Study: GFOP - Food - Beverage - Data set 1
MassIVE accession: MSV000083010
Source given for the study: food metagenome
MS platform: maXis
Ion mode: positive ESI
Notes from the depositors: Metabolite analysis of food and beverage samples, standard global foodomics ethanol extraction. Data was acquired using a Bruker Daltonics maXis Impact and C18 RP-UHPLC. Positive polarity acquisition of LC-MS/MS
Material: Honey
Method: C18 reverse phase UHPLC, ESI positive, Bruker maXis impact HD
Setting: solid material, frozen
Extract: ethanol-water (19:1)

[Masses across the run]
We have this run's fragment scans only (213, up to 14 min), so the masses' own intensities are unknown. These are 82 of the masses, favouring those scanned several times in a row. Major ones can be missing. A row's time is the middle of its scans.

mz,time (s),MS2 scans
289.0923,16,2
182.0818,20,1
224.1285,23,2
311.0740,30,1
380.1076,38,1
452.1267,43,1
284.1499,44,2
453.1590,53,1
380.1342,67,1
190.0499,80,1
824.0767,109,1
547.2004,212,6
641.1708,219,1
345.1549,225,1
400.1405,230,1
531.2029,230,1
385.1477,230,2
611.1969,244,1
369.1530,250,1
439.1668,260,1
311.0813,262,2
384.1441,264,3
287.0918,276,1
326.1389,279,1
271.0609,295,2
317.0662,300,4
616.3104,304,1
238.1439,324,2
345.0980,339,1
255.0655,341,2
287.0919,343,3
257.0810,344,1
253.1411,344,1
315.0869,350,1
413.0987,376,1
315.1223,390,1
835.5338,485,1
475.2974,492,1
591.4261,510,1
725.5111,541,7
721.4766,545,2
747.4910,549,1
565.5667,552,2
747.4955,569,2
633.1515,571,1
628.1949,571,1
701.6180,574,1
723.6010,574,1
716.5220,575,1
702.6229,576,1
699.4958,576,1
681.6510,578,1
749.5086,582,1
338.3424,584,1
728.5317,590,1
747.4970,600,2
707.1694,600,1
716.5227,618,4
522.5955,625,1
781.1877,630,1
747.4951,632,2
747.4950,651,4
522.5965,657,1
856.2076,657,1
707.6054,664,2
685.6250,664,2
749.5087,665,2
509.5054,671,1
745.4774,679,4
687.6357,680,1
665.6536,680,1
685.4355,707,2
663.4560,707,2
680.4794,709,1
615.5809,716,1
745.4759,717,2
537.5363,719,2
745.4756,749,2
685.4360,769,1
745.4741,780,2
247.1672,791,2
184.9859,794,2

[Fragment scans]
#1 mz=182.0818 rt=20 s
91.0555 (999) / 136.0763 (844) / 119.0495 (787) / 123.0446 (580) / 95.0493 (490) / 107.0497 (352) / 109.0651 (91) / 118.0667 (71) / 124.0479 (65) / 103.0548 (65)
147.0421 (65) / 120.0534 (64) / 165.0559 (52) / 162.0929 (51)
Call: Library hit: Tyrosine; C9H11NO3; [M+H]+; c1cc(O)ccc1CC(N)C(=O)O. (Carboxylic acids and derivatives).
Peaks: 95.0493 = C6H7O+ (C3H5NO2 lost); 103.0548 = C8H7+ (CH5NO3 lost); 107.0497 = C7H7O+ hydroxybenzyl; 109.0651 = C7H9O+ (C2H3NO2 lost); 119.0495 = C8H7O+ (CH5NO2 lost); 123.0446 = C7H7O2+ (C2H5NO lost); 136.0763 = C8H10NO+ tyrosine immonium; 165.0559 = C9H9O3+ (NH3 lost)

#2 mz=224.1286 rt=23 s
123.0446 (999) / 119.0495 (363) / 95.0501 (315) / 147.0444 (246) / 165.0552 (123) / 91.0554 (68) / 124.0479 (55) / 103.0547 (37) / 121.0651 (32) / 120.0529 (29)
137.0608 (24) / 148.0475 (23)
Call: [M]+ of C12H18NO3, probably tyrosine betaine, C[N+](C)(C)C(Cc1ccc(O)cc1)C(=O)O. Confidence 0.72.
Possible structures for C12H18NO3 [M]+ (probability): tyrosine betaine, C[N+](C)(C)C(Cc1ccc(O)cc1)C(=O)O, p=0.72; something else, p=0.28
Peaks: 91.0554 = C7H7+ benzyl/tropylium; 95.0501 = C6H7O+; 119.0495 = C8H7O+; 123.0446 = C7H7O2+; 147.0444 = C9H7O2+; 165.0552 = C9H9O3+ (C3H9N lost)

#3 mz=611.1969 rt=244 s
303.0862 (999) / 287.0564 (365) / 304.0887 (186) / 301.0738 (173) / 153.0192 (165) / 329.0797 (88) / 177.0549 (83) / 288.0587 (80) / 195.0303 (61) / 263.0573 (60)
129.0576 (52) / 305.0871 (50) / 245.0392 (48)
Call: Tentative: Neohesperidin (C28H34O15, [M+H]+), COc1ccc(C2CC(=O)c3c(O)cc(OC4OC(CO)C(O)C(O)C4OC4OC(C)C(O)C(O)C4O)cc3O2)cc1O, or a close isomer. Ambiguous: Hesperidin (COc1ccc(C2CC(=O)c3c(O)cc(OC4OC(COC5OC(C)C(O)C(O)C5O)C(O)C(O)C4O)cc3O2)cc1O) fits too. Compound class: Flavonoids.
Peaks: 153.0192 = C7H5O4+; 177.0549 = C10H9O3+; 303.0862 = C16H15O6+

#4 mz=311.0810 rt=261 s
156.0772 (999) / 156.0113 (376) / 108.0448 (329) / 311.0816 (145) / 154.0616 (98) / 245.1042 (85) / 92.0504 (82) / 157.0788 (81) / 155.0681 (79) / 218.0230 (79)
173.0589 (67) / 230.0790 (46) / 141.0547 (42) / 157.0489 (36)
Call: [M+H]+ of C12H14N4O4S, probably Sulfadimethoxine, COc1cc(NS(=O)(=O)c2ccc(N)cc2)nc(OC)n1. Confidence 0.79. Class: Benzene and substituted derivatives.
Possible structures for C12H14N4O4S [M+H]+ (probability): Sulfadimethoxine, COc1cc(NS(=O)(=O)c2ccc(N)cc2)nc(OC)n1, p=0.79; sulphamoprine, COc1cc(OC)nc(NS(=O)(=O)c2ccc(N)cc2)n1, p=0.09; Sulfadoxine, COc1ncnc(NS(=O)(=O)c2ccc(N)cc2)c1OC, p=0.05; something else, p=0.07
Peaks: 92.0504 = C6H6N+; 108.0448 = C6H6NO+; 141.0547 = C7H9O3+; 154.0616 = C6H8N3O2+; 156.0113 = C6H6NO2S+; 156.0772 = C6H10N3O2+; 218.0230 = C6H8N3O4S+ (C6H7N lost); 245.1042 = C12H13N4O2+ (H2O2S lost); 311.0816 = C12H15N4O4S+ (precursor)

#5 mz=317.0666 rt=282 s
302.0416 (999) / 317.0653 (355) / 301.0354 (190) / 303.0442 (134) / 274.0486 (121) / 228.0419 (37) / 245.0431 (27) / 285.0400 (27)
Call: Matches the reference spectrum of 3-O-methylquercetin. Formula C16H12O7, ion [M+H]+, structure COc1c(-c2ccc(O)c(O)c2)oc2cc(O)cc(O)c2c1=O. Class: Flavonoids.
Peaks: 274.0486 = C14H10O6+•; 301.0354 = C15H9O7+ (CH4 lost); 302.0416 = C15H10O7+•; 317.0653 = C16H13O7+ (precursor)

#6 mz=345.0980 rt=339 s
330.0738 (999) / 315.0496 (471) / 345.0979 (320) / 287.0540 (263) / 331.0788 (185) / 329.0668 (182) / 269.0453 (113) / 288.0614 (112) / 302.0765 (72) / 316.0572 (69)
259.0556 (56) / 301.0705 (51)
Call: Likely Pachypodol, COc1cc(O)c2c(=O)c(OC)c(-c3ccc(O)c(OC)c3)oc2c1 or a close isomer (C18H16O7, [M+H]+). Confidence 0.86. Class: Flavonoids.
Possible structures for C18H16O7 [M+H]+ (probability): Pachypodol, COc1cc(O)c2c(=O)c(OC)c(-c3ccc(O)c(OC)c3)oc2c1, p=0.25; Ayanin, COc1cc(O)c2c(=O)c(OC)c(-c3ccc(OC)c(O)c3)oc2c1, p=0.11; something else, p=0.64
Peaks: 269.0453 = C15H9O5+ (C3H8O2 lost); 301.0705 = C16H13O6+ (C2H4O lost); 315.0496 = C16H11O7+ (C2H6 lost); 329.0668 = C17H13O7+ (CH4 lost); 330.0738 = C17H14O7+•; 345.0979 = C18H17O7+ (precursor)

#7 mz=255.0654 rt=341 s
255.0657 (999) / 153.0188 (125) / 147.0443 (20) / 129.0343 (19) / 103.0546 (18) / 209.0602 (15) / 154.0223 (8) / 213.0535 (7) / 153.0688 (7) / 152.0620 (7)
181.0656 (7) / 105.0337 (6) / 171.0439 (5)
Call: [M+H]+ of Chrysin (C15H10O4); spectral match. O=c1cc(-c2ccccc2)oc2cc(O)cc(O)c12 The spectrum does not separate it from 7,4'-Dihydroxyflavone (O=c1cc(-c2ccc(O)cc2)oc2cc(O)ccc12). Compound class: Phenylpropanoids and polyketides / Flavonoids.
Peaks: 103.0546 = C8H7+; 105.0337 = C7H5O+; 129.0343 = C9H5O+; 147.0443 = C9H7O2+; 153.0188 = C7H5O4+; 209.0602 = C14H9O2+ (CH2O2 lost); 255.0657 = C15H11O4+ (precursor)

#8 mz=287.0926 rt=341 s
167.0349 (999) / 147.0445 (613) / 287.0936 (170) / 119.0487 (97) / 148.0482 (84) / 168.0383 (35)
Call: C16H14O5, seen as [M+H]+. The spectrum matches Sakuranetin, COc1cc(O)c2c(c1)OC(c1ccc(O)cc1)CC2=O (MSI level 2). (Flavonoids).
Peaks: 119.0487 = C8H7O+; 147.0445 = C9H7O2+; 167.0349 = C8H7O4+; 287.0936 = C16H15O5+ (precursor)

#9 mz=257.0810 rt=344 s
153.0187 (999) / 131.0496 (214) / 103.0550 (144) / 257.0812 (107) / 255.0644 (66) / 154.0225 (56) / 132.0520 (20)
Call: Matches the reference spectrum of Pinocembrin. Formula C15H12O4, ion [M+H]+, structure O=C1CC(c2ccccc2)Oc2cc(O)cc(O)c21. Belongs to Phenylpropanoids and polyketides > Flavonoids.
Peaks: 103.0550 = C8H7+; 131.0496 = C9H7O+; 153.0187 = C7H5O4+; 257.0812 = C15H13O4+ (precursor)

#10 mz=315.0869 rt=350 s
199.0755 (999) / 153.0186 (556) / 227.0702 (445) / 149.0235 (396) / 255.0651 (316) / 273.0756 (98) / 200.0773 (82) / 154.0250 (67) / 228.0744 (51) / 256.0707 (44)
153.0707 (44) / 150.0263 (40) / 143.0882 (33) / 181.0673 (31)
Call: [M+H]+ of C17H14O6, probably CC(=O)OC1C(=O)c2c(O)cc(O)cc2OC1c1ccccc1. Confidence 0.86. Class: Flavonoids.
Possible structures for C17H14O6 [M+H]+ (probability): CC(=O)OC1C(=O)c2c(O)cc(O)cc2OC1c1ccccc1, p=0.86; something else, p=0.14
Peaks: 149.0235 = C8H5O3+; 153.0186 = C7H5O4+; 153.0707 = C12H9+; 199.0755 = C13H11O2+; 227.0702 = C14H11O3+ (C3H4O3 lost); 255.0651 = C15H11O4+ (C2H4O2 lost); 273.0756 = C15H13O5+ (C2H2O lost)

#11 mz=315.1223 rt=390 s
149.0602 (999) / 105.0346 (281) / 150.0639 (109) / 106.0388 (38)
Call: [M+H]+ of C18H18O5, probably Diethylene glycol dibenzoate, O=C(OCCOCCOC(=O)c1ccccc1)c1ccccc1. This scan alone may not settle the call. Confidence 0.76.
Possible structures for C18H18O5 [M+H]+ (probability): Diethylene glycol dibenzoate, O=C(OCCOCCOC(=O)c1ccccc1)c1ccccc1, p=0.76; something else, p=0.24
Peaks: 105.0346 = C7H5O+ benzoyl; 149.0602 = C9H9O2+

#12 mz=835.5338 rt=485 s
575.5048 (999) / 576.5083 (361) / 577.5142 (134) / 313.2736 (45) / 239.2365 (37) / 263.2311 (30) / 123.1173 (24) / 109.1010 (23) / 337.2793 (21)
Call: Tentatively the lipid PI 34:2 (C43H79O13P, [M+H]+). Confidence 0.64.
Peaks: 313.2736 = C19H37O3+; 575.5048 = C37H67O4+

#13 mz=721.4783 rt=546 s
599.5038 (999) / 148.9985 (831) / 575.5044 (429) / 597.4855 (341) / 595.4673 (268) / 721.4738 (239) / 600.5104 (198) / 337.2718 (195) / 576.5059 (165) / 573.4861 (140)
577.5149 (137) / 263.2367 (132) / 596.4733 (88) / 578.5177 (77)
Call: [M+Na]+ of C39H71O8P: CCC=CCC=CCC=CCCCCCCCC(=O)OC(COC(=O)CCCCCCCCCCCCCCC)COP(=O)(O)OCC, or an isomer much like it. Confidence 0.91. Class: Glycerophospholipids.
Possible structures for C39H71O8P [M+Na]+ (probability): CCC=CCC=CCC=CCCCCCCCC(=O)OC(COC(=O)CCCCCCCCCCCCCCC)COP(=O)(O)OCC, p=0.31; CCCC=CCC=CCCCCCCCC(=O)OC(COC(=O)CCCCCCCC=CCCCCCCCC)COP(=O)(O)OCC, p=0.04; CCC=CCC=CCC=CCCCCCCCCCC(=O)OC(COC(=O)CCCCCCCCCCCCC)COP(=O)(O)OCC, p=0.03; something else, p=0.62
Peaks: 148.9985 = C2H7NaO4P+; 263.2367 = C18H31O+; 337.2718 = C19H38NaO3+; 573.4861 = C35H66NaO4+; 597.4855 = C37H66NaO4+; 599.5038 = C37H68NaO4+; 721.4738 = C39H71NaO8P+ (precursor)

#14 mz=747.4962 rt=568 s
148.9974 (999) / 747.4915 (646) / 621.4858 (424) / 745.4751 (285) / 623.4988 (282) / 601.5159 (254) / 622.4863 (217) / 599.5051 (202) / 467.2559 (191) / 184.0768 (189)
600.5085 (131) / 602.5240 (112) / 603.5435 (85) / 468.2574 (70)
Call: [M+Na]+ of C41H73O8P: CCCCCC=CCC=CCCCCCCCC(=O)OCC(COP(=O)(O)OCC)OC(=O)CCCCCCCC=CCC=CCCCCC, or an isomer much like it. Confidence 0.93. Class: Glycerophospholipids.
Possible structures for C41H73O8P [M+Na]+ (probability): CCCCCC=CCC=CCCCCCCCC(=O)OCC(COP(=O)(O)OCC)OC(=O)CCCCCCCC=CCC=CCCCCC, p=0.20; CCCCCC=CCC=CCC=CCC=CCCCC(=O)OC(COC(=O)CCCCCCCCCCCCCCC)COP(=O)(O)OCC, p=0.09; CCCCC=CCC=CCCCCCCCC(=O)OCC(COP(=O)(O)OCC)OC(=O)CCCCCCCC=CCC=CCCCCCC, p=0.03; something else, p=0.68
Peaks: 148.9974 = C2H7NaO4P+; 601.5159 = C37H70NaO4+; 747.4915 = C41H73NaO8P+ (precursor)

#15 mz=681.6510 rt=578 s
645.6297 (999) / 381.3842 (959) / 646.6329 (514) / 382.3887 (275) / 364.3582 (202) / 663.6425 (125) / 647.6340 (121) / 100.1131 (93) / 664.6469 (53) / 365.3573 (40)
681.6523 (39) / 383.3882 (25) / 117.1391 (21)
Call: Tentatively CCCCCCC(O)CCCCCCCCCCC(=O)NCCCCCCNC(=O)CCCCCCCCCCC(O)CCCCCC or a related isomer (C42H84N2O4, [M+H]+). Confidence 0.51. Class: Fatty Acyls.
Peaks: 100.1131 = C6H14N+; 364.3582 = C24H46NO+; 381.3842 = C24H49N2O+; 645.6297 = C42H81N2O2+ (2 H2O lost); 663.6425 = C42H83N2O3+ (H2O lost); 681.6523 = C42H85N2O4+ (precursor)

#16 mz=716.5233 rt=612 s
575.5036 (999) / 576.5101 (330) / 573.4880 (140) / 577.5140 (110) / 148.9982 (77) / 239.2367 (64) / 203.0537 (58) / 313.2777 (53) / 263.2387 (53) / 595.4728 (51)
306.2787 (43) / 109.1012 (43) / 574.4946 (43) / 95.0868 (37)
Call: Level 3: PE 34:2 | C39H74NO8P | [M+H]+. Sum composition; the individual chains are not resolved.
Peaks: 109.1012 = C8H13+; 239.2367 = C16H31O+; 263.2387 = C18H31O+; 306.2787 = C20H36NO+; 573.4880 = C37H65O4+; 574.4946 = C33H69NO4P+; 575.5036 = C37H67O4+; 576.5101 = C33H71NO4P+; 595.4728 = C32H68O7P+

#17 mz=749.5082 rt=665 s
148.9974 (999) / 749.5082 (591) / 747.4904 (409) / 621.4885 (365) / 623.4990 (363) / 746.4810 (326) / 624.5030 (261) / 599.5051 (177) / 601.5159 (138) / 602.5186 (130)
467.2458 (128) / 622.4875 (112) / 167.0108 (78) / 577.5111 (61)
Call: Tentatively CCCCCC=CCC=CCCCCCCCC(=O)OC(COC(=O)CCCCCCCC=CCCCCCCCC)COP(=O)(O)OCC or a related isomer (C41H75O8P, [M+Na]+). Confidence 0.51. Class: Glycerophospholipids.
Peaks: 148.9974 = C2H7NaO4P+; 601.5159 = C37H70NaO4+; 749.5082 = C41H75NaO8P+ (precursor)

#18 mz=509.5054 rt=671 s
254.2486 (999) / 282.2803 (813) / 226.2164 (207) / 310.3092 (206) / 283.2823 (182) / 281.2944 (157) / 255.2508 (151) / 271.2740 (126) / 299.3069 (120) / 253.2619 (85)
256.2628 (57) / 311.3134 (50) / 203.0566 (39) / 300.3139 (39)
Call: Tentatively N-[2-(tetradecanoylamino)ethyl]hexadecanamide, CCCCCCCCCCCCCCCC(=O)NCCNC(=O)CCCCCCCCCCCCC or a related isomer (C32H64N2O2, [M+H]+). Confidence 0.50. Class: Fatty Acyls.
Peaks: 226.2164 = C14H28NO+; 254.2486 = C16H32NO+; 256.2628 = C16H34NO+; 271.2740 = C16H35N2O+; 281.2944 = C18H37N2+; 282.2803 = C18H36NO+; 299.3069 = C18H39N2O+

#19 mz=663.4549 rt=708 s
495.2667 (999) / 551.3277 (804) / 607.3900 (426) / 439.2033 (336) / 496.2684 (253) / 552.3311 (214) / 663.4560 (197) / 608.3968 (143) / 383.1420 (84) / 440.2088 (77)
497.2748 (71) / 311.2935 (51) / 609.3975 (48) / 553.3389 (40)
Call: [M+H]+ of Tris(2,4-di-tert-butylphenyl)phosphate (C42H63O4P); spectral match. CC(C)(C)c1ccc(OP(=O)(Oc2ccc(C(C)(C)C)cc2C(C)(C)C)Oc2ccc(C(C)(C)C)cc2C(C)(C)C)c(C(C)(C)C)c1. Class: Organic acids and derivatives > Organic phosphoric acids and derivatives.
Peaks: 383.1420 = C22H24O4P+; 439.2033 = C26H32O4P+; 495.2667 = C30H40O4P+; 551.3277 = C34H48O4P+; 607.3900 = C38H56O4P+ (C4H8 lost); 663.4560 = C42H64O4P+ (precursor)

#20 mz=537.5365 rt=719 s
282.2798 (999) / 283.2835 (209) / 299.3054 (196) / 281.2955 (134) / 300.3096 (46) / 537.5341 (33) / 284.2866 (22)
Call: Tentatively N-[2-(hexadecanoylamino)ethyl]hexadecanamide, CCCCCCCCCCCCCCCC(=O)NCCNC(=O)CCCCCCCCCCCCCCC or a related isomer (C34H68N2O2, [M+H]+). Confidence 0.68. Class: Fatty Acyls.
Peaks: 281.2955 = C18H37N2+; 282.2798 = C18H36NO+; 299.3054 = C18H39N2O+; 537.5341 = C34H69N2O2+ (precursor)

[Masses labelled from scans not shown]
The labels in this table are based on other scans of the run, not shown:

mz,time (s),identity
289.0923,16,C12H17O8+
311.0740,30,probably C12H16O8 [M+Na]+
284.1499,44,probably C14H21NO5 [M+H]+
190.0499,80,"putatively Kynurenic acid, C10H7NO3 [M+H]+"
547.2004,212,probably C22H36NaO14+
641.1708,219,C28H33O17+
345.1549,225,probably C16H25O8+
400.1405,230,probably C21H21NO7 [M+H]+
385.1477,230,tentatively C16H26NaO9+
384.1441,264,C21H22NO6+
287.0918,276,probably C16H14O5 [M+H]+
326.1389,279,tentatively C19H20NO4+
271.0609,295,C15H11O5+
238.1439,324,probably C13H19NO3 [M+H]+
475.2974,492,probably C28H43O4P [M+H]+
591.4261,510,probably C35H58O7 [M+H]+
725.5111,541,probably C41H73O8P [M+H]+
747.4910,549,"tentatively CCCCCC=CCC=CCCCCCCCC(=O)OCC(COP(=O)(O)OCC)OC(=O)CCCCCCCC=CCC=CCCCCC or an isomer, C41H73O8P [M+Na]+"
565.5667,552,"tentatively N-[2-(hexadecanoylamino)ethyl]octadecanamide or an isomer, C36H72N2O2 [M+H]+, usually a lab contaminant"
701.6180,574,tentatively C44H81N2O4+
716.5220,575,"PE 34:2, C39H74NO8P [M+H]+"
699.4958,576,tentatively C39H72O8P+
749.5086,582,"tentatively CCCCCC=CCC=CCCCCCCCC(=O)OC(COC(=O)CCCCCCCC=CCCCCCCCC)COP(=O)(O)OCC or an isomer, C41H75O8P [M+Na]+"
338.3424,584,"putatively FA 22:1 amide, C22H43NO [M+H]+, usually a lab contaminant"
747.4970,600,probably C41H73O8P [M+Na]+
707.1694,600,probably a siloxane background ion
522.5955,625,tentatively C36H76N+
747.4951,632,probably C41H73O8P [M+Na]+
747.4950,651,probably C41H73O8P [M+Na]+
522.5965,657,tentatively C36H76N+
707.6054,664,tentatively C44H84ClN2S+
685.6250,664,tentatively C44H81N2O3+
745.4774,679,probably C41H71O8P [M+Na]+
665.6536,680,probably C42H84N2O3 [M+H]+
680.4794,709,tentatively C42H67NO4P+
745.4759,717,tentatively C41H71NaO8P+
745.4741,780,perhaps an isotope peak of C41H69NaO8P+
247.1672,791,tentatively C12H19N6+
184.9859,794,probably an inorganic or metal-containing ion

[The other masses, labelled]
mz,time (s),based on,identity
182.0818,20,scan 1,"putatively Tyrosine, C9H11NO3 [M+H]+"
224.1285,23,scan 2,"likely tyrosine betaine, C12H18NO3 [M]+"
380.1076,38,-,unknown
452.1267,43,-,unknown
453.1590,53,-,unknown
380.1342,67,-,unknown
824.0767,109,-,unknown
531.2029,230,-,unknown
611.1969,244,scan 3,"tentatively Neohesperidin or an isomer, C28H34O15 [M+H]+"
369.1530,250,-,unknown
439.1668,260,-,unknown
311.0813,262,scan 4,"likely Sulfadimethoxine, C12H14N4O4S [M+H]+, often an added standard"
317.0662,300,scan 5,"putatively 3-O-methylquercetin, C16H12O7 [M+H]+"
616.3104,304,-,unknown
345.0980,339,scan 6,"likely Pachypodol or an isomer, C18H16O7 [M+H]+"
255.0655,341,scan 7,"putatively Chrysin or an isomer, C15H10O4 [M+H]+"
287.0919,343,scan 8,"putatively Sakuranetin, C16H14O5 [M+H]+"
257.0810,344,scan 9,"putatively Pinocembrin, C15H12O4 [M+H]+"
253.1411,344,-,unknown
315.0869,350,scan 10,"likely CC(=O)OC1C(=O)c2c(O)cc(O)cc2OC1c1ccccc1, C17H14O6 [M+H]+"
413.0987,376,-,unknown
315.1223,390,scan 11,"likely Diethylene glycol dibenzoate, C18H18O5 [M+H]+, usually a lab contaminant"
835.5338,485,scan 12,"tentatively PI 34:2, C43H79O13P [M+H]+"
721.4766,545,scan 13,"CCC=CCC=CCC=CCCCCCCCC(=O)OC(COC(=O)CCCCCCCCCCCCCCC)COP(=O)(O)OCC or an isomer, C39H71O8P [M+Na]+"
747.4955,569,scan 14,"CCCCCC=CCC=CCCCCCCCC(=O)OCC(COP(=O)(O)OCC)OC(=O)CCCCCCCC=CCC=CCCCCC or an isomer, C41H73O8P [M+Na]+"
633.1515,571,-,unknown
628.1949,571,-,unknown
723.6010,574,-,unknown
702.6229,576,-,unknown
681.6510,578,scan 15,"tentatively CCCCCCC(O)CCCCCCCCCCC(=O)NCCCCCCNC(=O)CCCCCCCCCCC(O)CCCCCC or an isomer, C42H84N2O4 [M+H]+, usually a lab contaminant"
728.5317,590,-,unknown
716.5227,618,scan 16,"PE 34:2, C39H74NO8P [M+H]+"
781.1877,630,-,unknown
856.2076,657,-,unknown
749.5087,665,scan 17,"tentatively CCCCCC=CCC=CCCCCCCCC(=O)OC(COC(=O)CCCCCCCC=CCCCCCCCC)COP(=O)(O)OCC or an isomer, C41H75O8P [M+Na]+"
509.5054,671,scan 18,"tentatively N-[2-(tetradecanoylamino)ethyl]hexadecanamide or an isomer, C32H64N2O2 [M+H]+, usually a lab contaminant"
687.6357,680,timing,probably [M+Na]+ of the molecule that gives 665.6536 (C42H84N2O3)
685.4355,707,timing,"probably [M+Na]+ of the molecule that gives 663.4560 (putatively Tris(2,4-di-tert-butylphenyl)phosphate), usually a lab contaminant"
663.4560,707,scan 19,"putatively Tris(2,4-di-tert-butylphenyl)phosphate, C42H63O4P [M+H]+, usually a lab contaminant"
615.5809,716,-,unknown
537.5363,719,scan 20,"tentatively N-[2-(hexadecanoylamino)ethyl]hexadecanamide or an isomer, C34H68N2O2 [M+H]+, usually a lab contaminant"
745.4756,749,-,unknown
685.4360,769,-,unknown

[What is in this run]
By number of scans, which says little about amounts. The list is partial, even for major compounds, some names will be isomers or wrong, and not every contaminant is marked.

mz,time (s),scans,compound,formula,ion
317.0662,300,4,putatively 3-O-methylquercetin,C16H12O7,[M+H]+
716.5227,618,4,PE 34:2,C39H74NO8P,[M+H]+
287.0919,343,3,putatively Sakuranetin,C16H14O5,[M+H]+
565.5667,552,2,"tentatively N-[2-(hexadecanoylamino)ethyl]octadecanamide or an isomer, usually a lab contaminant",C36H72N2O2,[M+H]+
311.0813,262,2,"likely Sulfadimethoxine, often an added standard",C12H14N4O4S,[M+H]+
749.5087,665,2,tentatively CCCCCC=CCC=CCCCCCCCC(=O)OC(COC(=O)CCCCCCCC=CCCCCCCCC)COP(=O)(O)OCC or an isomer,C41H75O8P,[M+Na]+
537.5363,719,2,"tentatively N-[2-(hexadecanoylamino)ethyl]hexadecanamide or an isomer, usually a lab contaminant",C34H68N2O2,[M+H]+
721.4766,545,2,CCC=CCC=CCC=CCCCCCCCC(=O)OC(COC(=O)CCCCCCCCCCCCCCC)COP(=O)(O)OCC or an isomer,C39H71O8P,[M+Na]+
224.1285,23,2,likely tyrosine betaine,C12H18NO3,[M]+
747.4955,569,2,CCCCCC=CCC=CCCCCCCCC(=O)OCC(COP(=O)(O)OCC)OC(=O)CCCCCCCC=CCC=CCCCCC or an isomer,C41H73O8P,[M+Na]+
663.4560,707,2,"putatively Tris(2,4-di-tert-butylphenyl)phosphate, usually a lab contaminant",C42H63O4P,[M+H]+
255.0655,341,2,putatively Chrysin or an isomer,C15H10O4,[M+H]+
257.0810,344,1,putatively Pinocembrin,C15H12O4,[M+H]+
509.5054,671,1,"tentatively N-[2-(tetradecanoylamino)ethyl]hexadecanamide or an isomer, usually a lab contaminant",C32H64N2O2,[M+H]+
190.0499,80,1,putatively Kynurenic acid,C10H7NO3,[M+H]+
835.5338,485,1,tentatively PI 34:2,C43H79O13P,[M+H]+
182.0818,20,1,putatively Tyrosine,C9H11NO3,[M+H]+
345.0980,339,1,likely Pachypodol or an isomer,C18H16O7,[M+H]+
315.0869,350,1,likely CC(=O)OC1C(=O)c2c(O)cc(O)cc2OC1c1ccccc1,C17H14O6,[M+H]+
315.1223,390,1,"likely Diethylene glycol dibenzoate, usually a lab contaminant",C18H18O5,[M+H]+
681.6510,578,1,"tentatively CCCCCCC(O)CCCCCCCCCCC(=O)NCCCCCCNC(=O)CCCCCCCCCCC(O)CCCCCC or an isomer, usually a lab contaminant",C42H84N2O4,[M+H]+
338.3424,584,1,"putatively FA 22:1 amide, usually a lab contaminant",C22H43NO,[M+H]+
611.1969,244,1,tentatively Neohesperidin or an isomer,C28H34O15,[M+H]+